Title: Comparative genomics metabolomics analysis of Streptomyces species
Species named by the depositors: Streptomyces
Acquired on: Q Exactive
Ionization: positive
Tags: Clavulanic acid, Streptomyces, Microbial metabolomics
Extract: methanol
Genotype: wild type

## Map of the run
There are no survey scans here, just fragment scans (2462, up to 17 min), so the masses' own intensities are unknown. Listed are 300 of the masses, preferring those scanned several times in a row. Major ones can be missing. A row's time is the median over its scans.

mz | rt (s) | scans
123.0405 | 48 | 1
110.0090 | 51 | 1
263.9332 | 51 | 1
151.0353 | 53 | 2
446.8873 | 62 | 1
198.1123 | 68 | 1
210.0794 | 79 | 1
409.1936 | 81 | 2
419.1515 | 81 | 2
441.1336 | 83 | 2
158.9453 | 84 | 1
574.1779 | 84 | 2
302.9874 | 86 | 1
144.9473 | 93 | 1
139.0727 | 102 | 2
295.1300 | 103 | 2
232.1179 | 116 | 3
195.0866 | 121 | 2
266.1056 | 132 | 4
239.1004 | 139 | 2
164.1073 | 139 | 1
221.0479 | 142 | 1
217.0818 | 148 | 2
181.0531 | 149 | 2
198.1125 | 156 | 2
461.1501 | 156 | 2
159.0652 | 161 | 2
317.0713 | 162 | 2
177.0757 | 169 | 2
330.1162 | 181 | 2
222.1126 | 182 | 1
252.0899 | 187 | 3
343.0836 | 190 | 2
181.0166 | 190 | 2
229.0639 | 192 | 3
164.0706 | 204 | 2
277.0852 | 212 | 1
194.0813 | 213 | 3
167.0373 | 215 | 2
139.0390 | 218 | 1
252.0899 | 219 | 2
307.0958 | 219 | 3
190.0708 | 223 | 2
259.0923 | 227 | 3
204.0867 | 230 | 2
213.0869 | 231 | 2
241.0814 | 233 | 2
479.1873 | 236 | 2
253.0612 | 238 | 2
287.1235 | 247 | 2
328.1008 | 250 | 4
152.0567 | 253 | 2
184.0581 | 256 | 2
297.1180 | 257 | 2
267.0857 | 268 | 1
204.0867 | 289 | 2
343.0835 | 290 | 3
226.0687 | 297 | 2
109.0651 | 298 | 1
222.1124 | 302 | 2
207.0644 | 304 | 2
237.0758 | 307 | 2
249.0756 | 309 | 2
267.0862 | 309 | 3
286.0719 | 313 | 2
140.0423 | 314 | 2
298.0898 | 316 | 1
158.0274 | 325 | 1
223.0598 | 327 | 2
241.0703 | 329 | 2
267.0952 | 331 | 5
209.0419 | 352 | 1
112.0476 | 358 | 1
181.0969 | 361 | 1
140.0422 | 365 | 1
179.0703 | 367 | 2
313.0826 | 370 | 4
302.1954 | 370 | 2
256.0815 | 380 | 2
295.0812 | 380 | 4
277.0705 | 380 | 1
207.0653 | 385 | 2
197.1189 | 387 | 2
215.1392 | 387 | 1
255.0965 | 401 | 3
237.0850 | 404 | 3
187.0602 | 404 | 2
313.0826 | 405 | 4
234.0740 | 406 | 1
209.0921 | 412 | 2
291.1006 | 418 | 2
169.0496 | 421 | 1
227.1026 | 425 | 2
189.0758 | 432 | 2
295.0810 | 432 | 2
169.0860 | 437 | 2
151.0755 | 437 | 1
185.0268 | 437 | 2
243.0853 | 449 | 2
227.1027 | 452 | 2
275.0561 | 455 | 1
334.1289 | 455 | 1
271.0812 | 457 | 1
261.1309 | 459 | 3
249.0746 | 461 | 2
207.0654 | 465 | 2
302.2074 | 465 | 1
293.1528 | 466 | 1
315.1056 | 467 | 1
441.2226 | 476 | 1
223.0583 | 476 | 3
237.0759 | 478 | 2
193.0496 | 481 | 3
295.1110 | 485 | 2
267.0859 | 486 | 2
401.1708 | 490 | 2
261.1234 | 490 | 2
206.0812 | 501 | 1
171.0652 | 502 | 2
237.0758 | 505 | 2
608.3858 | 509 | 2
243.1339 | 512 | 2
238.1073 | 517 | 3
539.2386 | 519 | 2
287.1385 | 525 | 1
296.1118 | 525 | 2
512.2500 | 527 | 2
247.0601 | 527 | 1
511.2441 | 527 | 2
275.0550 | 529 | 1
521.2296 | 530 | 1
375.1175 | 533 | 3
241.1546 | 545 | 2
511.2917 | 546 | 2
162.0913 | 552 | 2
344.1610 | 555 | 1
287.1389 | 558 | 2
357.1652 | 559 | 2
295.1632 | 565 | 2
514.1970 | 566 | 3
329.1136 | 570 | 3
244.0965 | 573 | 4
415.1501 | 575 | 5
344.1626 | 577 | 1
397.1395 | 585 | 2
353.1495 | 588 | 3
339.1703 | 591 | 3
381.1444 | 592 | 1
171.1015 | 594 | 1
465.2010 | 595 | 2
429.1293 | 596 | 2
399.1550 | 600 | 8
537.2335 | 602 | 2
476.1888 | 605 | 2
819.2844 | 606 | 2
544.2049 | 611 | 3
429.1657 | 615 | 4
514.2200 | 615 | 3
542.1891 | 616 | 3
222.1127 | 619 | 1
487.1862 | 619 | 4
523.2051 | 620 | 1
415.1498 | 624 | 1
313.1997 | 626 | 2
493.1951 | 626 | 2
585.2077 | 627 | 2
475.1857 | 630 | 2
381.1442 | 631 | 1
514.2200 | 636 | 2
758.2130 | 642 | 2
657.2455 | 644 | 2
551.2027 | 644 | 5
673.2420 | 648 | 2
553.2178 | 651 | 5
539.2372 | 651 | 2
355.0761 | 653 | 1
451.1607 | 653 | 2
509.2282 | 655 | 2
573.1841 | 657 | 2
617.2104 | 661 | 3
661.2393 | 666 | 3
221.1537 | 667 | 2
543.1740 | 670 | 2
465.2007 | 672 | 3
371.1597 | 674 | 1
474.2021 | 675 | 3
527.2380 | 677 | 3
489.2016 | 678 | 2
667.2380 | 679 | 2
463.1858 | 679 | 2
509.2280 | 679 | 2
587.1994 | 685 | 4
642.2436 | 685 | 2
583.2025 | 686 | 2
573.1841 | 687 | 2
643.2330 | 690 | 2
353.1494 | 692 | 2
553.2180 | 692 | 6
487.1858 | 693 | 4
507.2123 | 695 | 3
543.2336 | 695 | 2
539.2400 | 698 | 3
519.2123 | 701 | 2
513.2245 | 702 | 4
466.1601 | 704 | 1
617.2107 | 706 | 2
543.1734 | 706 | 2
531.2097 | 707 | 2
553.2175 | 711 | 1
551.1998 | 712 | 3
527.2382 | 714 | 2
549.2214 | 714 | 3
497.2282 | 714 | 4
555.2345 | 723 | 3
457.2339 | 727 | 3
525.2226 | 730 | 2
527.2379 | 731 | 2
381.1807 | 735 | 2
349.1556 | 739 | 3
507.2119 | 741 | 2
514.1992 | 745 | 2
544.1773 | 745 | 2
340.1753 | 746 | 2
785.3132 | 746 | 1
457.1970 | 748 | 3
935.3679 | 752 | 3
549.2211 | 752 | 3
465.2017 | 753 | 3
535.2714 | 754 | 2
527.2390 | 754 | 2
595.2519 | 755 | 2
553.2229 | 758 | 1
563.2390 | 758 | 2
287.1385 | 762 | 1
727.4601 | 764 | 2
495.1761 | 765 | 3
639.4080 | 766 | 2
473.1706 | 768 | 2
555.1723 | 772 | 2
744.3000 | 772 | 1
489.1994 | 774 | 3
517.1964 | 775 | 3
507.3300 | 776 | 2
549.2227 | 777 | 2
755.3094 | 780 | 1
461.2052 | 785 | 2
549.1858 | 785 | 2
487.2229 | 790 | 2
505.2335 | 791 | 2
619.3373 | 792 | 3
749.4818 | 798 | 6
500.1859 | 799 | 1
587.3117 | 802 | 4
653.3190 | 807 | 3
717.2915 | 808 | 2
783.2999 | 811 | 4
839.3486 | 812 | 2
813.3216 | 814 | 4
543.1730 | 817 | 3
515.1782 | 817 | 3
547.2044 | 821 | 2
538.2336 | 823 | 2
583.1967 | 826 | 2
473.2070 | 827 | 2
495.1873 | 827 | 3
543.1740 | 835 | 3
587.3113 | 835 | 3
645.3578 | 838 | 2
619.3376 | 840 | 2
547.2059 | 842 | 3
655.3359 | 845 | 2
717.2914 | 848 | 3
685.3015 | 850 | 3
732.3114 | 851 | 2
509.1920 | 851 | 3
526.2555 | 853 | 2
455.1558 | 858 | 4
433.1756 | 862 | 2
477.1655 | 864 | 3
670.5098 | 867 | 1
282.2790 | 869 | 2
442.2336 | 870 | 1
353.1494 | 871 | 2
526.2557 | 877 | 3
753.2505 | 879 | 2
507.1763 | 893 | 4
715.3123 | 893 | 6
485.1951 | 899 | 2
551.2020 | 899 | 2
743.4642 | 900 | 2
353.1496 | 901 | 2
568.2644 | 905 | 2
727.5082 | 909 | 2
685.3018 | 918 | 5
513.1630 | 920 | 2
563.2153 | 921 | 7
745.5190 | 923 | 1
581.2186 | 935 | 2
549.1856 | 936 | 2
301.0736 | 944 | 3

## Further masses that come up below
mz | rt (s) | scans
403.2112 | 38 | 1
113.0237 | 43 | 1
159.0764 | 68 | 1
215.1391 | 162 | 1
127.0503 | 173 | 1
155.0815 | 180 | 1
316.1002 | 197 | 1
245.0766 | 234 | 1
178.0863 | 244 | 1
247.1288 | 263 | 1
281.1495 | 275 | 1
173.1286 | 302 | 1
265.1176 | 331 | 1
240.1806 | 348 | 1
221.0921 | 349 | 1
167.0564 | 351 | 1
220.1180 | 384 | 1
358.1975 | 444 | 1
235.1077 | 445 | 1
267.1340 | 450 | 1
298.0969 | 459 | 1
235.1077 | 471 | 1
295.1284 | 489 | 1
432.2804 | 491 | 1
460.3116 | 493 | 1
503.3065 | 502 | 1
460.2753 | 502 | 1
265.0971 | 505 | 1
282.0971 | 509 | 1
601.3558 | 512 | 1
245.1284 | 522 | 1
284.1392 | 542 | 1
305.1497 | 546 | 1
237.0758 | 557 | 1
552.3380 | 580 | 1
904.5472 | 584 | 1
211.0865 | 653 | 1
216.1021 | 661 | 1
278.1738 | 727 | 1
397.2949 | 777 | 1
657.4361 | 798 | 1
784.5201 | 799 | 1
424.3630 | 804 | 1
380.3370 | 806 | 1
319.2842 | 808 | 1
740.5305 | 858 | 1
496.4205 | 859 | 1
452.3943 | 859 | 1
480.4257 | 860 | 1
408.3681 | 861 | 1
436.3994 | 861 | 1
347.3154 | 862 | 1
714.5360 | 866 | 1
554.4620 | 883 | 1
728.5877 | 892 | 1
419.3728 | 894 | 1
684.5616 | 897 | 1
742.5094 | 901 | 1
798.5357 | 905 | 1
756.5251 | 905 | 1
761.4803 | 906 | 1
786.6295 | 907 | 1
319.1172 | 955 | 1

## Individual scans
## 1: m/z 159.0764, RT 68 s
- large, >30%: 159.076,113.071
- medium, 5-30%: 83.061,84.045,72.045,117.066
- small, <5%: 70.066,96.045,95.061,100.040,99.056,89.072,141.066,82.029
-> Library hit: 5-hydroxyectoine; C6H10N2O3; [M+H]+; CC1=NC(C(=O)O)C(O)CN1. Class: Organic acids and derivatives > Carboxylic acids and derivatives.
Annotated peaks:
- 72.045 C3H6NO+ (loss of C3H5NO2)
- 83.061 C4H7N2+ (loss of C2H4O3)
- 84.045 C4H6NO+ (loss of C2H5NO2)
- 89.072 C3H9N2O+ (loss of C3H2O2)
- 95.061 C5H7N2+ (loss of CH2O2 + H2O)
- 96.045 C5H6NO+ (loss of CH5NO2)
- 99.056 C4H7N2O+ (loss of C2H4O2)
- 100.040 C4H6NO2+ (loss of C2H5NO)
- 113.071 C5H9N2O+ (loss of CH2O2)
- 117.066 C4H9N2O2+ (loss of C2H2O)
- 141.066 C6H9N2O2+ (loss of H2O)
- 159.076 precursor

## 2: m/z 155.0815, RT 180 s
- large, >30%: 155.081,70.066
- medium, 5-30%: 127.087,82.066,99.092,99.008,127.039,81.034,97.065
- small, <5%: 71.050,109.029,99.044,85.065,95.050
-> [M+H]+ of C7H10N2O2; probably Cyclo-prolylglycine, O=C1NCC(=O)N2CCCC12 or a near isomer. Class: Carboxylic acids and derivatives.
Annotated peaks:
- 70.066 C4H8N+ (loss of C3H3NO2)
- 71.050 C4H7O+ (loss of C3H4N2O)
- 81.034 C5H5O+ (loss of C2H6N2O)
- 82.066 C5H8N+ (loss of C2H3NO2)
- 85.065 C5H9O+ (loss of C2H2N2O)
- 95.050 C6H7O+ (loss of CH4N2O)
- 97.065 C6H9O+ (loss of CH2N2O)
- 99.044 C5H7O2+ (loss of C2H4N2)
- 99.092 C5H11N2+ (loss of C2O2)
- 109.029 C6H5O2+ (loss of CH6N2)
- 127.087 C6H11N2O+ (loss of CO)
- 155.081 precursor

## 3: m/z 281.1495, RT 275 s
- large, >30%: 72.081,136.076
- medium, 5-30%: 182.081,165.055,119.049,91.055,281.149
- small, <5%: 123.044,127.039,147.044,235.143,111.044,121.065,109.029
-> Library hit: Val-Tyr; C14H20N2O4; [M+H]+; CC(C)C(N)C(=O)NC(Cc1ccc(O)cc1)C(=O)O. Class: Organic acids and derivatives > Carboxylic acids and derivatives.
Annotated peaks:
- 72.081 C4H10N+ valine immonium
- 91.055 C7H7+ benzyl/tropylium
- 119.049 C8H7O+
- 123.044 C7H7O2+
- 136.076 C8H10NO+ tyrosine immonium
- 147.044 C9H7O2+
- 165.055 C9H9O3+ (piece *C(Cc1ccc(O)cc1)C(=O)O)
- 182.081 C9H12NO3+ (piece *NC(Cc1ccc(O)cc1)C(=O)O)
- 281.149 precursor

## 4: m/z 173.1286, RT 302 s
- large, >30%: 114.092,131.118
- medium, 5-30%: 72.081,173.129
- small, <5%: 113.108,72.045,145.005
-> C8H16N2O2, seen as [M+H]+. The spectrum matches N-(4-acetamidobutyl)acetamide, CC(=O)NCCCCNC(C)=O (MSI level 2). Compound class: Carboxylic acids and derivatives.
Annotated peaks:
- 72.045 C3H6NO+
- 72.081 C4H10N+
- 113.108 C6H13N2+ (loss of C2H4O2)
- 114.092 C6H12NO+ (piece *CCCCNC(C)=O)
- 131.118 C6H15N2O+ (loss of C2H2O)
- 173.129 precursor

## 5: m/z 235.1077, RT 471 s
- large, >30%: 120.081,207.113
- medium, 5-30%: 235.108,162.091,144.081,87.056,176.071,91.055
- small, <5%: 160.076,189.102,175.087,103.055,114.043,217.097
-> [M+H]+ of C12H14N2O3; a weak lead is CYCLO(-PHE-SER), O=C1NC(Cc2ccccc2)C(=O)NC1CO or something close to it. Class: Carboxylic acids and derivatives.
Annotated peaks:
- 87.056 C3H7N2O+
- 91.055 C7H7+
- 120.081 C8H10N+
- 144.081 C10H10N+ (loss of C2H5NO3)
- 160.076 C10H10NO+ (loss of C2H5NO2)
- 162.091 C10H12NO+ (loss of C2H3NO2)
- 175.087 C10H11N2O+ (loss of C2H4O2)
- 176.071 C10H10NO2+ (loss of C2H5NO)
- 189.102 C11H13N2O+ (loss of CH2O2)
- 207.113 C11H15N2O2+ (loss of CO)
- 235.108 precursor

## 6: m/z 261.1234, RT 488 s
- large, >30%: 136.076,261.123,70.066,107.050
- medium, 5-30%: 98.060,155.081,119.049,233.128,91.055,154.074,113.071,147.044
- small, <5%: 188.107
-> [M+H]+ of cyclo(tyrosyl-prolyl) (C14H16N2O3); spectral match. Oc1ccc(CC2N=C(O)C3CCCN3C2=O)cc1 Isomers are not excluded. (Carboxylic acids and derivatives).
Annotated peaks:
- 70.066 C4H8N+ pyrrolinium (proline/pyrrolidine immonium)
- 98.060 C5H8NO+
- 107.050 C7H7O+ hydroxybenzyl
- 113.071 C5H9N2O+
- 119.049 C8H7O+
- 136.076 C8H10NO+ tyrosine immonium
- 147.044 C9H7O2+
- 155.081 C7H11N2O2+ (piece *C1N=C(O)C2CCCN2C1=O)
- 188.107 C12H14NO+ (loss of C2H3NO2)
- 233.128 C13H17N2O2+ (loss of CO)
- 261.123 precursor

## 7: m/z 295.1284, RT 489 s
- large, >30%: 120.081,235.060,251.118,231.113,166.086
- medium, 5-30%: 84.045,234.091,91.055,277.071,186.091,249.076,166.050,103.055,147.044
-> [M+H]+ of C14H18N2O5; a weak lead is Glutamylphenylalanine, NC(CCC(=O)NC(Cc1ccccc1)C(=O)O)C(=O)O or something close to it. Class: Carboxylic acids and derivatives.
Possible structures for C14H18N2O5 [M+H]+ (probability):
- Glutamylphenylalanine, NC(CCC(=O)NC(Cc1ccccc1)C(=O)O)C(=O)O: 0.34
- other: 0.66
Annotated peaks:
- 84.045 C4H6NO+
- 91.055 C7H7+
- 103.055 C8H7+
- 120.081 C8H10N+
- 147.044 C9H7O2+
- 166.050 C8H8NO3+
- 166.086 C9H12NO2+
- 186.091 C12H12NO+
- 231.113 C13H15N2O2+ (loss of CH2O2 + H2O)
- 235.060 C12H11O5+ (loss of C2H8N2)
- 249.076 C13H13O5+ (loss of CH6N2)

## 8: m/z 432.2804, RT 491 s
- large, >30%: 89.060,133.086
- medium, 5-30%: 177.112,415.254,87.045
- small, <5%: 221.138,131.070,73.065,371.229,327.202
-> Likely Nonaethylene glycol, OCCOCCOCCOCCOCCOCCOCCOCCOCCO (C18H38O10, [M+NH4]+). Class: Organooxygen compounds.
Possible structures for C18H38O10 [M+NH4]+ (probability):
- Nonaethylene glycol, OCCOCCOCCOCCOCCOCCOCCOCCOCCO: 0.88
- other: 0.12
Annotated peaks:
- 87.045 C4H7O2+
- 89.060 C4H9O2+ (piece *CCOCCO)
- 133.086 C6H13O3+ (piece *CCOCCOCCO)
- 177.112 C8H17O4+ (piece *CCOCCOCCOCCO)
- 415.254 C18H39O10+ (loss of NH3)

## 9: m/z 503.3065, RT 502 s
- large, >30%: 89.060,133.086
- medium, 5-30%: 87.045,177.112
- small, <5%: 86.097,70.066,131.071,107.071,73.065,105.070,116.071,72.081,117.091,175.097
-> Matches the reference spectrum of undecaethylene glycol. Formula C22H46O12, ion [M+H]+, structure OCCOCCOCCOCCOCCOCCOCCOCCOCCOCCOCCO. Belongs to Organic oxygen compounds / Organooxygen compounds.
Annotated peaks:
- 87.045 C4H7O2+
- 89.060 C4H9O2+ (piece *CCOCCO)
- 107.071 C4H11O3+ (piece *OCCOCCO)
- 117.091 C6H13O2+
- 131.071 C6H11O3+
- 133.086 C6H13O3+ (piece *CCOCCOCCO)
- 175.097 C8H15O4+
- 177.112 C8H17O4+ (piece *CCOCCOCCOCCO)

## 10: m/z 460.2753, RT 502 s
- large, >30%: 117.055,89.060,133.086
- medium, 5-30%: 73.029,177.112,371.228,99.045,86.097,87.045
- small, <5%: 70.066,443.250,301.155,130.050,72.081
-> [M+NH4]+ of C19H38O11; best candidate, uncertain: O=C(O)CCOCCOCCOCCOCCOCCOCCOCCOCCO.
Possible structures for C19H38O11 [M+NH4]+ (probability):
- O=C(O)CCOCCOCCOCCOCCOCCOCCOCCOCCO: 0.52
- other: 0.48
Annotated peaks:
- 73.029 C3H5O2+
- 87.045 C4H7O2+
- 89.060 C4H9O2+
- 99.045 C5H7O2+
- 117.055 C5H9O3+
- 133.086 C6H13O3+
- 177.112 C8H17O4+
- 371.228 C16H35O9+ (loss of C3H7NO2)
- 443.250 C19H39O11+ (loss of NH3)

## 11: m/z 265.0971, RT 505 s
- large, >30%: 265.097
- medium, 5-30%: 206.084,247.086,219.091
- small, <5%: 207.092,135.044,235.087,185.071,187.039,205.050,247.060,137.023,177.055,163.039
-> Likely Perlolyrine, OCc1ccc(-c2nccc3c2[nH]c2ccccc23)o1 (C16H12N2O2, [M+H]+).
Possible structures for C16H12N2O2 [M+H]+ (probability):
- Perlolyrine, OCc1ccc(-c2nccc3c2[nH]c2ccccc23)o1: 0.71
- other: 0.29
Annotated peaks:
- 135.044 C8H7O2+
- 185.071 C11H9N2O+ (loss of C5H4O)
- 206.084 C14H10N2+•
- 207.092 C14H11N2+ (loss of C2H2O2)
- 219.091 C15H11N2+ (loss of CH2O2)
- 235.087 C15H11N2O+ (loss of CH2O)
- 265.097 precursor

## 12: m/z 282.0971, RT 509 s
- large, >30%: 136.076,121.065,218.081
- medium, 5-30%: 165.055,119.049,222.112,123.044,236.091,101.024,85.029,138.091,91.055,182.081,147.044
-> Likely O=C(O)CCC(=O)NC(Cc1ccc(O)cc1)C(=O)O (C13H15NO6, [M+H]+). Class: Carboxylic acids and derivatives.
Possible structures for C13H15NO6 [M+H]+ (probability):
- O=C(O)CCC(=O)NC(Cc1ccc(O)cc1)C(=O)O: 0.70
- other: 0.30
Annotated peaks:
- 85.029 C4H5O2+
- 91.055 C7H7+ benzyl/tropylium
- 101.024 C4H5O3+ (piece *C(=O)CCC(=O)O)
- 119.049 C8H7O+
- 121.065 C8H9O+
- 123.044 C7H7O2+
- 136.076 C8H10NO+ tyrosine immonium
- 138.091 C8H12NO+
- 147.044 C9H7O2+
- 165.055 C9H9O3+ (piece *C(Cc1ccc(O)cc1)C(=O)O)
- 182.081 C9H12NO3+ (piece *NC(Cc1ccc(O)cc1)C(=O)O)
- 218.081 C12H12NO3+ (loss of CH2O2 + H2O)
- 236.091 C12H14NO4+ (loss of CH2O2)

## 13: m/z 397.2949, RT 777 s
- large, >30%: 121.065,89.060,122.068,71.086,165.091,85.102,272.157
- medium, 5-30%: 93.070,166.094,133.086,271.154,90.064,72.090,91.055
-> [M+H]+ of C23H40O5; a weak lead is nonoxynol 4, CCCCCCCCCc1ccc(OCCOCCOCCOCCO)cc1 or something close to it.
Possible structures for C23H40O5 [M+H]+ (probability):
- nonoxynol 4, CCCCCCCCCc1ccc(OCCOCCOCCOCCO)cc1: 0.28
- CCCCCCC(C)(C)c1ccc(OCCOCCOCCOCCO)cc1: 0.09
- other: 0.63
Annotated peaks:
- 71.086 C5H11+
- 85.102 C6H13+
- 91.055 C7H7+
- 93.070 C7H9+
- 121.065 C8H9O+
- 165.091 C10H13O2+
- 271.154 C14H23O5+

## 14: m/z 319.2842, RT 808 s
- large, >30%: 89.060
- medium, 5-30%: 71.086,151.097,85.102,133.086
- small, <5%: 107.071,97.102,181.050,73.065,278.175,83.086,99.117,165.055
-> [M+H]+, C18H38O4, CCCCCCCCCCCCOCCOCCOCCO, Triethylene Glycol Monododecyl Ether [level 2] The spectrum does not place double bonds or branches.
Annotated peaks:
- 71.086 C5H11+
- 73.065 C4H9O+
- 85.102 C6H13+
- 97.102 C7H13+
- 99.117 C7H15+
- 107.071 C4H11O3+
- 151.097 C6H15O4+

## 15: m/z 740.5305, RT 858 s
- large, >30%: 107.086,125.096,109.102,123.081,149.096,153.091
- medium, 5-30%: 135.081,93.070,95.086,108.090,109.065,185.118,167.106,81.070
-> [M+NH4]+ of C41H70O10; a weak lead is Nigericin, (28S)-, COC1CC(CC2CCC(C)C(C(C)C(C)=O)O2)OC2(OC(C)(C3CCC(C)(C4OC(C5OC(O)(CO)C(C)CC5C)CC4C)O3)CC2C)C1C or something close to it.
Possible structures for C41H70O10 [M+NH4]+ (probability):
- Nigericin, (28S)-, COC1CC(CC2CCC(C)C(C(C)C(C)=O)O2)OC2(OC(C)(C3CCC(C)(C4OC(C5OC(O)(CO)C(C)CC5C)CC4C)O3)CC2C)C1C: 0.10
- Grisorixin methyl ester, COC(=O)C(C)C1OC(CC2CC(OC)C(C)C3(O2)OC(C)(C2CCC(C)(C4OC(C5OC(C)(O)C(C)CC5C)CC4C)O2)CC3C)CCC1C: 0.03
- other: 0.87
Annotated peaks:
- 81.070 C6H9+
- 93.070 C7H9+
- 95.086 C7H11+
- 107.086 C8H11+
- 109.065 C7H9O+
- 109.102 C8H13+
- 123.081 C8H11O+
- 125.096 C8H13O+
- 135.081 C9H11O+
- 149.096 C10H13O+
- 153.091 C9H13O2+
- 167.106 C10H15O2+
- 185.118 C10H17O3+

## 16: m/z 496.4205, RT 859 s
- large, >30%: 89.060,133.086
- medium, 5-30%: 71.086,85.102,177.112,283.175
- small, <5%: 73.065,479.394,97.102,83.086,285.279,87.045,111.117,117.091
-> [M+NH4]+ of C26H54O7; a weak lead is 3,6,9,12,15,18-Hexaoxadotriacontan-1-ol, CCCCCCCCCCCCCCOCCOCCOCCOCCOCCOCCO or something close to it. Class: Organooxygen compounds.
Annotated peaks:
- 71.086 C5H11+
- 73.065 C4H9O+
- 83.086 C6H11+
- 85.102 C6H13+
- 97.102 C7H13+
- 283.175 C12H27O7+

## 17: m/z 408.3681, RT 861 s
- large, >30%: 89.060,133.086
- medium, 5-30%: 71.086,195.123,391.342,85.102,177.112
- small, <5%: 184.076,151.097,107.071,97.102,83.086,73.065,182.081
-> [M+NH4]+ of C22H46O5; a weak lead is 2-[2-[2-(2-tetradecoxyethoxy)ethoxy]ethoxy]ethanol, CCCCCCCCCCCCCCOCCOCCOCCOCCO or something close to it. Class: Organooxygen compounds.
Annotated peaks:
- 71.086 C5H11+
- 85.102 C6H13+
- 107.071 C4H11O3+
- 151.097 C6H15O4+
- 195.123 C8H19O5+
- 391.342 C22H47O5+ (loss of NH3)

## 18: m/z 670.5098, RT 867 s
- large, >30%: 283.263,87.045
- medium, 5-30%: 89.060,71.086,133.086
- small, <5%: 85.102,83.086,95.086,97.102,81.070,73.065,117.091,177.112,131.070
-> [M+NH4]+ of C34H68O11; probably CCCCCCCCCCCCCCCC(=O)OCCOCCOCCOCCOCCOCCOCCOCCOCCO or a near isomer. Class: Fatty Acyls.
Annotated peaks:
- 71.086 C5H11+
- 85.102 C6H13+
- 87.045 C4H7O2+
- 89.060 C4H9O2+
- 133.086 C6H13O3+
- 283.263 C18H35O2+

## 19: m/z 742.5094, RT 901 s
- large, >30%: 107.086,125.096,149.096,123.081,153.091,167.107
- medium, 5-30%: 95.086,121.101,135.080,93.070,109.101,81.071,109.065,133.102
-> [M+NH4]+ of C40H68O11; a weak lead is Nigericin, COC1CC(CC2CCC(C)C(C(C)C(=O)O)O2)OC2(OC(C)(C3CCC(C)(C4OC(C5OC(O)(CO)C(C)CC5C)CC4C)O3)CC2C)C1C or something close to it.
Possible structures for C40H68O11 [M+NH4]+ (probability):
- Nigericin, COC1CC(CC2CCC(C)C(C(C)C(=O)O)O2)OC2(OC(C)(C3CCC(C)(C4OC(C5OC(O)(CO)C(C)CC5C)CC4C)O3)CC2C)C1C: 0.09
- Abierixin, COC1CC(CC(O)CCC(C)C=C(C)C(=O)O)OC2(OC(C)(C3CCC(C)(C4OC(C5OC(O)(CO)C(C)CC5C)CC4C)O3)CC2C)C1C: 0.07
- other: 0.84
Annotated peaks:
- 81.071 C6H9+
- 93.070 C7H9+
- 95.086 C7H11+
- 107.086 C8H11+
- 109.065 C7H9O+
- 109.101 C8H13+
- 121.101 C9H13+
- 123.081 C8H11O+
- 125.096 C8H13O+
- 133.102 C10H13+
- 135.080 C9H11O+
- 149.096 C10H13O+
- 153.091 C9H13O2+
- 167.107 C10H15O2+

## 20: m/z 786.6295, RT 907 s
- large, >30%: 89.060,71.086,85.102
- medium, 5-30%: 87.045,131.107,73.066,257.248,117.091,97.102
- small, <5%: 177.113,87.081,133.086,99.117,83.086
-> [M+NH4]+ of C41H84O12; a weak lead is CCCCCCCCCCCCCCOCC(C)OCC(C)OCC(C)OCC(C)OCC(C)OCCOCCOCCOCCOCCOCCO or something close to it. Class: Organooxygen compounds.
Possible structures for C41H84O12 [M+NH4]+ (probability):
- CCCCCCCCCCCCCCOCC(C)OCC(C)OCC(C)OCC(C)OCC(C)OCCOCCOCCOCCOCCOCCO: 0.11
- other: 0.89
Annotated peaks:
- 71.086 C5H11+
- 73.066 C4H9O+
- 85.102 C6H13+
- 87.045 C4H7O2+
- 97.102 C7H13+
- 117.091 C6H13O2+
- 131.107 C7H15O2+
- 257.248 C16H33O2+

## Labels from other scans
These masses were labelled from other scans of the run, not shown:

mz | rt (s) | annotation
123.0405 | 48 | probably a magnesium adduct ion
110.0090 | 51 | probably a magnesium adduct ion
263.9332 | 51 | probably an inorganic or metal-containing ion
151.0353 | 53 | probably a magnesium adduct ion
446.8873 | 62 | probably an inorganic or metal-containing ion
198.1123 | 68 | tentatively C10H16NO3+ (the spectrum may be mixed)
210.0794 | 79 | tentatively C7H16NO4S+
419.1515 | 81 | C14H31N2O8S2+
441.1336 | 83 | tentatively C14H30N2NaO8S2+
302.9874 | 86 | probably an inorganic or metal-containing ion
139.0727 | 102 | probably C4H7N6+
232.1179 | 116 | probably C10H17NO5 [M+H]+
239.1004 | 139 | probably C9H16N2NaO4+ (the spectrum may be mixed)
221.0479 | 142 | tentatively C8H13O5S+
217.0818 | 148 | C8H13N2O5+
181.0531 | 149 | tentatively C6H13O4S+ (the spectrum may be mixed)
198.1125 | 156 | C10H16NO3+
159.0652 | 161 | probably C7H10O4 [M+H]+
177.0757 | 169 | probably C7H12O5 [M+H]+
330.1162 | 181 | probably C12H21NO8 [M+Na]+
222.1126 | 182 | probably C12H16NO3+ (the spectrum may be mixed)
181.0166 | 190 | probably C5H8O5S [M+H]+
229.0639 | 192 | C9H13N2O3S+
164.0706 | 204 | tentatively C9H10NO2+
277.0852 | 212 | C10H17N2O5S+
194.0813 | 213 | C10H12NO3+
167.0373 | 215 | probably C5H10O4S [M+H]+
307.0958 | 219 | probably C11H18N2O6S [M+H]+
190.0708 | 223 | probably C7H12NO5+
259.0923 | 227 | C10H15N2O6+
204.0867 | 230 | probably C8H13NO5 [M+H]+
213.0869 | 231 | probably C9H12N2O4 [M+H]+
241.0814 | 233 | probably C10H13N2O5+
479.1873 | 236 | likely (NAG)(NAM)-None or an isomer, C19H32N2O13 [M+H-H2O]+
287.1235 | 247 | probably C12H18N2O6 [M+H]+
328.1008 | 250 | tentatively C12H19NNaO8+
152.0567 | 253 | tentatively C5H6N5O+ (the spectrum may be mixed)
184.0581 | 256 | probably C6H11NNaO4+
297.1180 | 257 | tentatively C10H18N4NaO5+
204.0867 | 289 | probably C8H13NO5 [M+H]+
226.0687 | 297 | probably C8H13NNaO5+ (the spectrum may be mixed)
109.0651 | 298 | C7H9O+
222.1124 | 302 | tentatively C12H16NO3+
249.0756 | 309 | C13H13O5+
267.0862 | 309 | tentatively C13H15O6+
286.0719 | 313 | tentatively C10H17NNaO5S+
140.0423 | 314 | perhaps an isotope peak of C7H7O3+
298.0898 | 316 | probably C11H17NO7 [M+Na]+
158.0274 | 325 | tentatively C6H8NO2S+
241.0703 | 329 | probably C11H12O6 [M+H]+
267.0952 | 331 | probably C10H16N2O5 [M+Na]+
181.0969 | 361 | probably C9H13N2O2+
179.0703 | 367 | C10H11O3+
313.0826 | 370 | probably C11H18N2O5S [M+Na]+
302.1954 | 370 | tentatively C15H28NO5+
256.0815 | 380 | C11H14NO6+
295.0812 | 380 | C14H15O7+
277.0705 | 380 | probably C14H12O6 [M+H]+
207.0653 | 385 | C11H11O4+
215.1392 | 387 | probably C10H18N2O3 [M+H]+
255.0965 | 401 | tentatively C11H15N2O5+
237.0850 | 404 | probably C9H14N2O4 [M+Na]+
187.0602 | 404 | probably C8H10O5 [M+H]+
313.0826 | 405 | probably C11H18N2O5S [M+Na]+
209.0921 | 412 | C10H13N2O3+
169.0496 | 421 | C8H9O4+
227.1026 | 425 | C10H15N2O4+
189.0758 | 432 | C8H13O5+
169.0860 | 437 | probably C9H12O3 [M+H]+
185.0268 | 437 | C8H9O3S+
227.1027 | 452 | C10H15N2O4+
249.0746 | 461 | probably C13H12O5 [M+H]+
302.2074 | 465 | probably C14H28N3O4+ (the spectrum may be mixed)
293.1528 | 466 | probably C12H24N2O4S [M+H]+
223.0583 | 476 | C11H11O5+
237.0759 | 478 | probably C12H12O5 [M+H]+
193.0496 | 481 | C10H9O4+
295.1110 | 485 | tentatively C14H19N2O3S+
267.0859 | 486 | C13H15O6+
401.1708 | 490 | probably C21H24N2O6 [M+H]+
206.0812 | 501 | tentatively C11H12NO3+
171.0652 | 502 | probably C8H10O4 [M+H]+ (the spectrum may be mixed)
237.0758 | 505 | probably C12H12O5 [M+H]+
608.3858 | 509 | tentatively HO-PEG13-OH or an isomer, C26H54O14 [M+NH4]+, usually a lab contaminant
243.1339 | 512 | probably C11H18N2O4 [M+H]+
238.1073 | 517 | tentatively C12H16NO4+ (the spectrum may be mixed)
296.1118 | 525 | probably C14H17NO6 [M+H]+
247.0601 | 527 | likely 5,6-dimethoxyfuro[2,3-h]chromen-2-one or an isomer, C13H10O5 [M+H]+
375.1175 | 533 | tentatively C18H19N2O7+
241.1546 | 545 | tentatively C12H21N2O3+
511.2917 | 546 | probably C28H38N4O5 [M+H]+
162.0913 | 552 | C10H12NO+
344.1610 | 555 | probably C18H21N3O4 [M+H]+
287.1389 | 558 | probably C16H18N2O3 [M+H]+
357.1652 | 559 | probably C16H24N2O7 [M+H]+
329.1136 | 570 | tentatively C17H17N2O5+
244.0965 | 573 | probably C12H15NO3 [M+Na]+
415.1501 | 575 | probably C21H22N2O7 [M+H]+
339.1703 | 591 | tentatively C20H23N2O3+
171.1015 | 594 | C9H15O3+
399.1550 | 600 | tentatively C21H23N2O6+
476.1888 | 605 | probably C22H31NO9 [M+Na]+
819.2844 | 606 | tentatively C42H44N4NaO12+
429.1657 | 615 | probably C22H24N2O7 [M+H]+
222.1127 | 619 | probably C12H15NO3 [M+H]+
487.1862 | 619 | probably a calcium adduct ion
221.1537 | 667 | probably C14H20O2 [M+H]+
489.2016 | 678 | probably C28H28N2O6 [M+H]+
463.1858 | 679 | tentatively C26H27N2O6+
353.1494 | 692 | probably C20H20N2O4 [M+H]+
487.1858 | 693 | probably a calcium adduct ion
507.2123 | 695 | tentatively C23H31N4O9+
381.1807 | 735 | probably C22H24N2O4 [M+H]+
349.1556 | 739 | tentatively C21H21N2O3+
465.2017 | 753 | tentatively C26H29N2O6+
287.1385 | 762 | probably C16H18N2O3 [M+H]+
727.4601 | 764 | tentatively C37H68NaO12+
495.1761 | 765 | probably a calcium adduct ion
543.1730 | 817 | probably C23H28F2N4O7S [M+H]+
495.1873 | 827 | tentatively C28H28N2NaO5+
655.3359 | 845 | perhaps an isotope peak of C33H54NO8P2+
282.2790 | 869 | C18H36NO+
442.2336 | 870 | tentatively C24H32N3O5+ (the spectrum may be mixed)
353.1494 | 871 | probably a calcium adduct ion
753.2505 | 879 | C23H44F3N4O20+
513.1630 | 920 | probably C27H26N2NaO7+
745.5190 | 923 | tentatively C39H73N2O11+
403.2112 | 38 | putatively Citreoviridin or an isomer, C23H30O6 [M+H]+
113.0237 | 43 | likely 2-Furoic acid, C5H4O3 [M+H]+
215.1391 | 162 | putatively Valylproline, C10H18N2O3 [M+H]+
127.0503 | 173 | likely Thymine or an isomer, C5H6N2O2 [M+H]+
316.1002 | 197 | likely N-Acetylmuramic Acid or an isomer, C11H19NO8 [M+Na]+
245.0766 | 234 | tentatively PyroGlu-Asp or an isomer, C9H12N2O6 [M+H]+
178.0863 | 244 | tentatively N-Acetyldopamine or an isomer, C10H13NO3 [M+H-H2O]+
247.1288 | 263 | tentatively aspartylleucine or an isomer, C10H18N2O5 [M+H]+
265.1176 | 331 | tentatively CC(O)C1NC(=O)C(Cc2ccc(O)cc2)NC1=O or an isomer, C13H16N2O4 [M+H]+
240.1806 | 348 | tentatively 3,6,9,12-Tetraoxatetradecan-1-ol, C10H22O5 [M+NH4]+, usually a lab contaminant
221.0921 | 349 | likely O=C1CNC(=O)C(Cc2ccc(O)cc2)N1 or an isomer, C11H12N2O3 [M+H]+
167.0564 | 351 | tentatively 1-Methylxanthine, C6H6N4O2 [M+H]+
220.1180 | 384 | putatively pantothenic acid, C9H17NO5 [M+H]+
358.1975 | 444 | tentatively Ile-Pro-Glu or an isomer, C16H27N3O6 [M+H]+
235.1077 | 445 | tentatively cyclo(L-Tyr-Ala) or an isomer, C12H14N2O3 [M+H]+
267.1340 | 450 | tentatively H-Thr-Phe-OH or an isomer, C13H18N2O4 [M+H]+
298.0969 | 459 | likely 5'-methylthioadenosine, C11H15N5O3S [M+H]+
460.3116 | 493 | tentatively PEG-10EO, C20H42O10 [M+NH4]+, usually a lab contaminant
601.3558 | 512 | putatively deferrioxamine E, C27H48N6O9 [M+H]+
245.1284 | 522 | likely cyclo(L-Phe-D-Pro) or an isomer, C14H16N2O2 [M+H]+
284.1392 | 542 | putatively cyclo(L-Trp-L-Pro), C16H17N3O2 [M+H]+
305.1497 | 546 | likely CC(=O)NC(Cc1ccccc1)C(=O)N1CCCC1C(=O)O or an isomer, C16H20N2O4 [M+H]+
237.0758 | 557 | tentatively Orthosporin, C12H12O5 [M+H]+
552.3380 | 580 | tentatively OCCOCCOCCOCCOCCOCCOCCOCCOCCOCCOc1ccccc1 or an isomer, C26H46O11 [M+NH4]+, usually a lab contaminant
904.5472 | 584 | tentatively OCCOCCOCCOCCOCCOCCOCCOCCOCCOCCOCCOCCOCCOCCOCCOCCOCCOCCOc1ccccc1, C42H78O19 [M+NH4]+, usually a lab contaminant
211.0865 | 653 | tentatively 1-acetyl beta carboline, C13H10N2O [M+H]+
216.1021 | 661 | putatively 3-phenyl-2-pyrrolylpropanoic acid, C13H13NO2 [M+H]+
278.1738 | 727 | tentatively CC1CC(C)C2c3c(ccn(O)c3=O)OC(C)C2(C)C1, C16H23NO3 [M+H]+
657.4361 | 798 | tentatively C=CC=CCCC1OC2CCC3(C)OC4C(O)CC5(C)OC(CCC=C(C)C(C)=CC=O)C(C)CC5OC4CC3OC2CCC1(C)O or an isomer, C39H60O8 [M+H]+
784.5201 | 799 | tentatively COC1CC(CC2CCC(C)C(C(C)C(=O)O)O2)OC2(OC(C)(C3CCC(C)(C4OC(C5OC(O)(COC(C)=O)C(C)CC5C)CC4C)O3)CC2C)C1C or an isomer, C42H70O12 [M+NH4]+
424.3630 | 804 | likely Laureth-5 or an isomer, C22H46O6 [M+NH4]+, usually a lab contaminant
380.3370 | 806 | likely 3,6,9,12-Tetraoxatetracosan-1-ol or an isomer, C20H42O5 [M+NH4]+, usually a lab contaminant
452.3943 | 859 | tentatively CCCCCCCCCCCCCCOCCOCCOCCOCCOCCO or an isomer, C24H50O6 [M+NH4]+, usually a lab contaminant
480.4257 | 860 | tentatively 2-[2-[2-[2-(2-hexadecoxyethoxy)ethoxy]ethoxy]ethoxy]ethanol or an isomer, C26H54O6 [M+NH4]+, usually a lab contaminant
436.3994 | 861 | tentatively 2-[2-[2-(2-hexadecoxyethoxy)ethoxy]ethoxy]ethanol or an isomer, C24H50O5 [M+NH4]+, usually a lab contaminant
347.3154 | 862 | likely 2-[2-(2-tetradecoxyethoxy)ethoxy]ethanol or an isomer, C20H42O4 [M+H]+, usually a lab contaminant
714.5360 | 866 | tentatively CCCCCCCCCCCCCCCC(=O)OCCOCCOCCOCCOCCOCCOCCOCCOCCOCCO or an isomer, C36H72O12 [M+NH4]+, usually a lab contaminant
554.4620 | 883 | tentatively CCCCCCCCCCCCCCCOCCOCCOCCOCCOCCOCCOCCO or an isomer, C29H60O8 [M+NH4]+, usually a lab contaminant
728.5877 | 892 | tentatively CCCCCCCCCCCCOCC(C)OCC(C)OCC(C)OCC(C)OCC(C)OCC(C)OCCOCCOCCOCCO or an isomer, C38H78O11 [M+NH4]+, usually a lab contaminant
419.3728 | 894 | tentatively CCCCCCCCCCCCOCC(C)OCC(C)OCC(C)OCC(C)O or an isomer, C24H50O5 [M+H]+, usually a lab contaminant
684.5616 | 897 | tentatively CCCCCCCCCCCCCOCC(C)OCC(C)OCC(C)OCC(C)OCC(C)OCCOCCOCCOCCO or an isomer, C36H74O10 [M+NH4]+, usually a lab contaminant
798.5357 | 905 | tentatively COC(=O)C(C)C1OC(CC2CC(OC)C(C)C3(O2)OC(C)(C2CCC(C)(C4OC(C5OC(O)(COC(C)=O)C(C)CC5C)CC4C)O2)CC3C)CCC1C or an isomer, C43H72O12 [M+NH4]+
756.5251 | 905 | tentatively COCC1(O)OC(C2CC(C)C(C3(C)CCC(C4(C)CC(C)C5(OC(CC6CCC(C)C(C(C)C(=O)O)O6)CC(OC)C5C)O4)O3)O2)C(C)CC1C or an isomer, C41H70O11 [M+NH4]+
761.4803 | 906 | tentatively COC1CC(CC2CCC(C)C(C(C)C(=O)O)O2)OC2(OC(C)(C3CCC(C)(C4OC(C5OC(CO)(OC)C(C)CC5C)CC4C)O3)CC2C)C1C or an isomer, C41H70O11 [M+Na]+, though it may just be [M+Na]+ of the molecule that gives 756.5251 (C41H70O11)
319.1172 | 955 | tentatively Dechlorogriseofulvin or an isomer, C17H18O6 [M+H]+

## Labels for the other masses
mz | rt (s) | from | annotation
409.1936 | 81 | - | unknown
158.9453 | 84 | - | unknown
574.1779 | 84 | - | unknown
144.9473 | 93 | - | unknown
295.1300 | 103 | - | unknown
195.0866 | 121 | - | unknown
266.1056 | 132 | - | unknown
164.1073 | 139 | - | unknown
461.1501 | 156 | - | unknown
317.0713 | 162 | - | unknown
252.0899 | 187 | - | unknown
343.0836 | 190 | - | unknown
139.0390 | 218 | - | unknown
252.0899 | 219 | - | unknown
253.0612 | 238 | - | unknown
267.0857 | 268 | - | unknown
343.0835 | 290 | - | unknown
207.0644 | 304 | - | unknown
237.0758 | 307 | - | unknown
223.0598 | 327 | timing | probably [M+H-H2O]+ of the molecule that gives 241.0703 (C11H12O6)
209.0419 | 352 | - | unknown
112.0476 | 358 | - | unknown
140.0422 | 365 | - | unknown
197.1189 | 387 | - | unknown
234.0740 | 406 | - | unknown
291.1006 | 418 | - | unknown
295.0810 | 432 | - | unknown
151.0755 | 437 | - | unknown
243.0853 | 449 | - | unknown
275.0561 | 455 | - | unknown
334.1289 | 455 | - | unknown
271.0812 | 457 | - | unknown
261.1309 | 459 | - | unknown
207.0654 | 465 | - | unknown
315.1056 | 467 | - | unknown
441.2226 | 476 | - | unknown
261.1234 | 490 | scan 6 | putatively cyclo(tyrosyl-prolyl), C14H16N2O3 [M+H]+
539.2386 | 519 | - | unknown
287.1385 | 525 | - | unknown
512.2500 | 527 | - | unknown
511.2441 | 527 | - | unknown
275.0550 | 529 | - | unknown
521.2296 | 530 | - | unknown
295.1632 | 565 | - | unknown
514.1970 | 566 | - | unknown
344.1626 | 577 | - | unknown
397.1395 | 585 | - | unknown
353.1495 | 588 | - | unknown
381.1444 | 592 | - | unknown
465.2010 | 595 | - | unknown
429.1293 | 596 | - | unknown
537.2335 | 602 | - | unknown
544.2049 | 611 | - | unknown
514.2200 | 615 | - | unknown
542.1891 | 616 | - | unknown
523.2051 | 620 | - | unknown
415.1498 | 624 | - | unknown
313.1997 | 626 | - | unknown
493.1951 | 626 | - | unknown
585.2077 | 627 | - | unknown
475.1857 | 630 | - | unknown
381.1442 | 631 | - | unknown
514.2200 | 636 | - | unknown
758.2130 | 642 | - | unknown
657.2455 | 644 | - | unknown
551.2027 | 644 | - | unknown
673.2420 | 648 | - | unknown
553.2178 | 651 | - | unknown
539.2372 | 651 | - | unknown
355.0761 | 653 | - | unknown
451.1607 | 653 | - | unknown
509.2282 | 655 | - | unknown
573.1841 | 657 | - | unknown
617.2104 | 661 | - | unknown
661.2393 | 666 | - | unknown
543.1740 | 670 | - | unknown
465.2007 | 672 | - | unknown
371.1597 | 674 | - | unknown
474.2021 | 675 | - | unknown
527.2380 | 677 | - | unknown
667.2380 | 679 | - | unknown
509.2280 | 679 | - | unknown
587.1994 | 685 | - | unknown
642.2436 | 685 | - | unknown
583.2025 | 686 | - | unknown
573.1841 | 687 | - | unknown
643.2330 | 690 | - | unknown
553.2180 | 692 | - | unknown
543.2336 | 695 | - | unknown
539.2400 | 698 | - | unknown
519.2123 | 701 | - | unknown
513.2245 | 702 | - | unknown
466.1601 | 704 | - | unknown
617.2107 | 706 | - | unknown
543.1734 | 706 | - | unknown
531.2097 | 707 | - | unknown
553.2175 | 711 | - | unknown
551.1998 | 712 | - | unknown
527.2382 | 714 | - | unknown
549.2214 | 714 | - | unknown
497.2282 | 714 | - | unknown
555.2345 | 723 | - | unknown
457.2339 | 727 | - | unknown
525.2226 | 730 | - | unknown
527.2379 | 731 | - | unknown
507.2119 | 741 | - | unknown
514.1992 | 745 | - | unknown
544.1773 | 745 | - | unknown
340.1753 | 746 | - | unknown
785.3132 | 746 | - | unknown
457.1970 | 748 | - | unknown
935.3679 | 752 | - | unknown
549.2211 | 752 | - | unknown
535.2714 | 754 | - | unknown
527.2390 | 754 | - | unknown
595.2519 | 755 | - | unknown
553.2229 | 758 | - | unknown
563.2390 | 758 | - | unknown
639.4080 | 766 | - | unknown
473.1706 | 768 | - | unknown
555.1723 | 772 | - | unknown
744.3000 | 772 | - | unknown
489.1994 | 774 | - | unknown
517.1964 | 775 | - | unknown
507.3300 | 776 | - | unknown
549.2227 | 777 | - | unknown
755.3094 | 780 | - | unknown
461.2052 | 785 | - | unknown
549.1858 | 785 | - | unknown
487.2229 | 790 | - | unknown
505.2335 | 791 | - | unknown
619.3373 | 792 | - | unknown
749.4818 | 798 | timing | probably [M+H-H2O]+ of the molecule that gives 784.5201 (C42H70O12)
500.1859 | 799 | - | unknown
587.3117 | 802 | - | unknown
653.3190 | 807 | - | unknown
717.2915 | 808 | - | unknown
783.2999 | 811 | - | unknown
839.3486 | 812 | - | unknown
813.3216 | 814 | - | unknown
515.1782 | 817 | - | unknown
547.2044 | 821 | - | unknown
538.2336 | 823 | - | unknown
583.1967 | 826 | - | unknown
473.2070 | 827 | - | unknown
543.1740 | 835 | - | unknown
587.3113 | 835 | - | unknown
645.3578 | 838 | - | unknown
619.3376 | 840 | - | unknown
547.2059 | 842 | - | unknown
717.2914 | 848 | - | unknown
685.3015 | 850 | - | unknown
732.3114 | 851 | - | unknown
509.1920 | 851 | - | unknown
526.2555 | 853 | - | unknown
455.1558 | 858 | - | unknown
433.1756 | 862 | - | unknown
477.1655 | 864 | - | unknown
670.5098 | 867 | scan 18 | likely CCCCCCCCCCCCCCCC(=O)OCCOCCOCCOCCOCCOCCOCCOCCOCCO or an isomer, C34H68O11 [M+NH4]+, usually a lab contaminant
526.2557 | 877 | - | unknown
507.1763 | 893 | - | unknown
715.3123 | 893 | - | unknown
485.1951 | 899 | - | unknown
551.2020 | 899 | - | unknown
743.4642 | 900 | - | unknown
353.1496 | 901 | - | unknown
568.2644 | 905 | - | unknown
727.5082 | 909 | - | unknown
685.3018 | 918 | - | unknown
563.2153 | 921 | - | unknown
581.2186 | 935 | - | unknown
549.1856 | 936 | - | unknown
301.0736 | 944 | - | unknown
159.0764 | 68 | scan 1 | putatively 5-hydroxyectoine, C6H10N2O3 [M+H]+
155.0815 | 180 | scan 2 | likely Cyclo-prolylglycine or an isomer, C7H10N2O2 [M+H]+
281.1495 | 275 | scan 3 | putatively Val-Tyr, C14H20N2O4 [M+H]+
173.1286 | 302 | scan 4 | putatively N-(4-acetamidobutyl)acetamide, C8H16N2O2 [M+H]+
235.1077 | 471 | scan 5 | tentatively CYCLO(-PHE-SER) or an isomer, C12H14N2O3 [M+H]+
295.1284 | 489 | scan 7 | tentatively Glutamylphenylalanine or an isomer, C14H18N2O5 [M+H]+
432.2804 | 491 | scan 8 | likely Nonaethylene glycol, C18H38O10 [M+NH4]+, usually a lab contaminant
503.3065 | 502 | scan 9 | putatively undecaethylene glycol, C22H46O12 [M+H]+, usually a lab contaminant
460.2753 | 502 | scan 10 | tentatively O=C(O)CCOCCOCCOCCOCCOCCOCCOCCOCCO, C19H38O11 [M+NH4]+, usually a lab contaminant
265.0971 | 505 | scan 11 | likely Perlolyrine, C16H12N2O2 [M+H]+
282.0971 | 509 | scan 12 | likely O=C(O)CCC(=O)NC(Cc1ccc(O)cc1)C(=O)O, C13H15NO6 [M+H]+
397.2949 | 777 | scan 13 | tentatively nonoxynol 4 or an isomer, C23H40O5 [M+H]+, usually a lab contaminant
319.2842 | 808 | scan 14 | putatively Triethylene Glycol Monododecyl Ether or an isomer, C18H38O4 [M+H]+, usually a lab contaminant
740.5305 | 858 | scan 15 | tentatively Nigericin, (28S)- or an isomer, C41H70O10 [M+NH4]+
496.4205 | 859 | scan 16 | tentatively 3,6,9,12,15,18-Hexaoxadotriacontan-1-ol or an isomer, C26H54O7 [M+NH4]+, usually a lab contaminant
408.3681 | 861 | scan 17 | tentatively 2-[2-[2-(2-tetradecoxyethoxy)ethoxy]ethoxy]ethanol or an isomer, C22H46O5 [M+NH4]+, usually a lab contaminant
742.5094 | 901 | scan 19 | tentatively Nigericin or an isomer, C40H68O11 [M+NH4]+
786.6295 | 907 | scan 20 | tentatively CCCCCCCCCCCCCCOCC(C)OCC(C)OCC(C)OCC(C)OCC(C)OCCOCCOCCOCCOCCOCCO or an isomer, C41H84O12 [M+NH4]+, usually a lab contaminant

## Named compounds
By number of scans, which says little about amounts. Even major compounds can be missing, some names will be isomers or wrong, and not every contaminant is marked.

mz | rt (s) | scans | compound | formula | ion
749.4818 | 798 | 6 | tentatively COC1CC(CC2CCC(C)C(C(C)C(=O)O)O2)OC2(OC(C)(C3CCC(C)(C4OC(C5OC(O)(COC(C)=O)C(C)CC5C)CC4C)O3)CC2C)C1C or an isomer | C42H70O12 | probably [M+H-H2O]+
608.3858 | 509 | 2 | tentatively HO-PEG13-OH or an isomer, usually a lab contaminant | C26H54O14 | [M+NH4]+
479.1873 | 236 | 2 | likely (NAG)(NAM)-None or an isomer | C19H32N2O13 | [M+H-H2O]+
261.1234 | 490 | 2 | putatively cyclo(tyrosyl-prolyl) | C14H16N2O3 | [M+H]+
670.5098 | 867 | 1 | likely CCCCCCCCCCCCCCCC(=O)OCCOCCOCCOCCOCCOCCOCCOCCOCCO or an isomer, usually a lab contaminant | C34H68O11 | [M+NH4]+
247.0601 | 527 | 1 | likely 5,6-dimethoxyfuro[2,3-h]chromen-2-one or an isomer | C13H10O5 | [M+H]+
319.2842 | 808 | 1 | putatively Triethylene Glycol Monododecyl Ether or an isomer, usually a lab contaminant | C18H38O4 | [M+H]+
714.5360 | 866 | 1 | tentatively CCCCCCCCCCCCCCCC(=O)OCCOCCOCCOCCOCCOCCOCCOCCOCCOCCO or an isomer, usually a lab contaminant | C36H72O12 | [M+NH4]+
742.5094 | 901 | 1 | tentatively Nigericin or an isomer | C40H68O11 | [M+NH4]+
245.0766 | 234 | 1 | tentatively PyroGlu-Asp or an isomer | C9H12N2O6 | [M+H]+
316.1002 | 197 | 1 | likely N-Acetylmuramic Acid or an isomer | C11H19NO8 | [M+Na]+
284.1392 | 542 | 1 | putatively cyclo(L-Trp-L-Pro) | C16H17N3O2 | [M+H]+
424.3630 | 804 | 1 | likely Laureth-5 or an isomer, usually a lab contaminant | C22H46O6 | [M+NH4]+
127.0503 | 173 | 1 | likely Thymine or an isomer | C5H6N2O2 | [M+H]+
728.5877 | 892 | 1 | tentatively CCCCCCCCCCCCOCC(C)OCC(C)OCC(C)OCC(C)OCC(C)OCC(C)OCCOCCOCCOCCO or an isomer, usually a lab contaminant | C38H78O11 | [M+NH4]+
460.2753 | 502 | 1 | tentatively O=C(O)CCOCCOCCOCCOCCOCCOCCOCCOCCO, usually a lab contaminant | C19H38O11 | [M+NH4]+
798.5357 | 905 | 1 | tentatively COC(=O)C(C)C1OC(CC2CC(OC)C(C)C3(O2)OC(C)(C2CCC(C)(C4OC(C5OC(O)(COC(C)=O)C(C)CC5C)CC4C)O2)CC3C)CCC1C or an isomer | C43H72O12 | [M+NH4]+
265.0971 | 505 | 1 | likely Perlolyrine | C16H12N2O2 | [M+H]+
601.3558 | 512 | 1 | putatively deferrioxamine E | C27H48N6O9 | [M+H]+
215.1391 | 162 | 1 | putatively Valylproline | C10H18N2O3 | [M+H]+
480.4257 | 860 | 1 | tentatively 2-[2-[2-[2-(2-hexadecoxyethoxy)ethoxy]ethoxy]ethoxy]ethanol or an isomer, usually a lab contaminant | C26H54O6 | [M+NH4]+
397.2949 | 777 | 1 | tentatively nonoxynol 4 or an isomer, usually a lab contaminant | C23H40O5 | [M+H]+
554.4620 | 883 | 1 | tentatively CCCCCCCCCCCCCCCOCCOCCOCCOCCOCCOCCOCCO or an isomer, usually a lab contaminant | C29H60O8 | [M+NH4]+
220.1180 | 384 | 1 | putatively pantothenic acid | C9H17NO5 | [M+H]+
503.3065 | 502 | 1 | putatively undecaethylene glycol, usually a lab contaminant | C22H46O12 | [M+H]+
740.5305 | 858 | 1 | tentatively Nigericin, (28S)- or an isomer | C41H70O10 | [M+NH4]+
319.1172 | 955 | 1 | tentatively Dechlorogriseofulvin or an isomer | C17H18O6 | [M+H]+
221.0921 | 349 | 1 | likely O=C1CNC(=O)C(Cc2ccc(O)cc2)N1 or an isomer | C11H12N2O3 | [M+H]+
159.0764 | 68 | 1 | putatively 5-hydroxyectoine | C6H10N2O3 | [M+H]+
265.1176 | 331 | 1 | tentatively CC(O)C1NC(=O)C(Cc2ccc(O)cc2)NC1=O or an isomer | C13H16N2O4 | [M+H]+
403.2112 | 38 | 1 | putatively Citreoviridin or an isomer | C23H30O6 | [M+H]+
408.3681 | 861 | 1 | tentatively 2-[2-[2-(2-tetradecoxyethoxy)ethoxy]ethoxy]ethanol or an isomer, usually a lab contaminant | C22H46O5 | [M+NH4]+
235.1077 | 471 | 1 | tentatively CYCLO(-PHE-SER) or an isomer | C12H14N2O3 | [M+H]+
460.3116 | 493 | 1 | tentatively PEG-10EO, usually a lab contaminant | C20H42O10 | [M+NH4]+
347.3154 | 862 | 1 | likely 2-[2-(2-tetradecoxyethoxy)ethoxy]ethanol or an isomer, usually a lab contaminant | C20H42O4 | [M+H]+
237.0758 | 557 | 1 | tentatively Orthosporin | C12H12O5 | [M+H]+
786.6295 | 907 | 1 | tentatively CCCCCCCCCCCCCCOCC(C)OCC(C)OCC(C)OCC(C)OCC(C)OCCOCCOCCOCCOCCOCCO or an isomer, usually a lab contaminant | C41H84O12 | [M+NH4]+
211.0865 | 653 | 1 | tentatively 1-acetyl beta carboline | C13H10N2O | [M+H]+
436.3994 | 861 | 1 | tentatively 2-[2-[2-(2-hexadecoxyethoxy)ethoxy]ethoxy]ethanol or an isomer, usually a lab contaminant | C24H50O5 | [M+NH4]+
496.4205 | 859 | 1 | tentatively 3,6,9,12,15,18-Hexaoxadotriacontan-1-ol or an isomer, usually a lab contaminant | C26H54O7 | [M+NH4]+
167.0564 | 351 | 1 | tentatively 1-Methylxanthine | C6H6N4O2 | [M+H]+
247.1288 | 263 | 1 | tentatively aspartylleucine or an isomer | C10H18N2O5 | [M+H]+
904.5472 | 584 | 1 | tentatively OCCOCCOCCOCCOCCOCCOCCOCCOCCOCCOCCOCCOCCOCCOCCOCCOCCOCCOc1ccccc1, usually a lab contaminant | C42H78O19 | [M+NH4]+
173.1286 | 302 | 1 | putatively N-(4-acetamidobutyl)acetamide | C8H16N2O2 | [M+H]+
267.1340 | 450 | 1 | tentatively H-Thr-Phe-OH or an isomer | C13H18N2O4 | [M+H]+
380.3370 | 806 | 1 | likely 3,6,9,12-Tetraoxatetracosan-1-ol or an isomer, usually a lab contaminant | C20H42O5 | [M+NH4]+
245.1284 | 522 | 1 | likely cyclo(L-Phe-D-Pro) or an isomer | C14H16N2O2 | [M+H]+
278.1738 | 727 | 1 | tentatively CC1CC(C)C2c3c(ccn(O)c3=O)OC(C)C2(C)C1 | C16H23NO3 | [M+H]+
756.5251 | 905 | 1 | tentatively COCC1(O)OC(C2CC(C)C(C3(C)CCC(C4(C)CC(C)C5(OC(CC6CCC(C)C(C(C)C(=O)O)O6)CC(OC)C5C)O4)O3)O2)C(C)CC1C or an isomer | C41H70O11 | [M+NH4]+
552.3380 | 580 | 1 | tentatively OCCOCCOCCOCCOCCOCCOCCOCCOCCOCCOc1ccccc1 or an isomer, usually a lab contaminant | C26H46O11 | [M+NH4]+
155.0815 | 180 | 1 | likely Cyclo-prolylglycine or an isomer | C7H10N2O2 | [M+H]+
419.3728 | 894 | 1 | tentatively CCCCCCCCCCCCOCC(C)OCC(C)OCC(C)OCC(C)O or an isomer, usually a lab contaminant | C24H50O5 | [M+H]+
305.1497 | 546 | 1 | likely CC(=O)NC(Cc1ccccc1)C(=O)N1CCCC1C(=O)O or an isomer | C16H20N2O4 | [M+H]+
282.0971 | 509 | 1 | likely O=C(O)CCC(=O)NC(Cc1ccc(O)cc1)C(=O)O | C13H15NO6 | [M+H]+
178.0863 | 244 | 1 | tentatively N-Acetyldopamine or an isomer | C10H13NO3 | [M+H-H2O]+
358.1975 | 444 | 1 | tentatively Ile-Pro-Glu or an isomer | C16H27N3O6 | [M+H]+
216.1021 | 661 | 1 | putatively 3-phenyl-2-pyrrolylpropanoic acid | C13H13NO2 | [M+H]+
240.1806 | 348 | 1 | tentatively 3,6,9,12-Tetraoxatetradecan-1-ol, usually a lab contaminant | C10H22O5 | [M+NH4]+
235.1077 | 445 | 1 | tentatively cyclo(L-Tyr-Ala) or an isomer | C12H14N2O3 | [M+H]+
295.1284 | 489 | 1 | tentatively Glutamylphenylalanine or an isomer | C14H18N2O5 | [M+H]+
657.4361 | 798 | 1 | tentatively C=CC=CCCC1OC2CCC3(C)OC4C(O)CC5(C)OC(CCC=C(C)C(C)=CC=O)C(C)CC5OC4CC3OC2CCC1(C)O or an isomer | C39H60O8 | [M+H]+
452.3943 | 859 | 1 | tentatively CCCCCCCCCCCCCCOCCOCCOCCOCCOCCO or an isomer, usually a lab contaminant | C24H50O6 | [M+NH4]+
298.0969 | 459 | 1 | likely 5'-methylthioadenosine | C11H15N5O3S | [M+H]+
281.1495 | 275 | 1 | putatively Val-Tyr | C14H20N2O4 | [M+H]+
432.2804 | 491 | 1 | likely Nonaethylene glycol, usually a lab contaminant | C18H38O10 | [M+NH4]+
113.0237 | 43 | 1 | likely 2-Furoic acid | C5H4O3 | [M+H]+
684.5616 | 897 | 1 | tentatively CCCCCCCCCCCCCOCC(C)OCC(C)OCC(C)OCC(C)OCC(C)OCCOCCOCCOCCO or an isomer, usually a lab contaminant | C36H74O10 | [M+NH4]+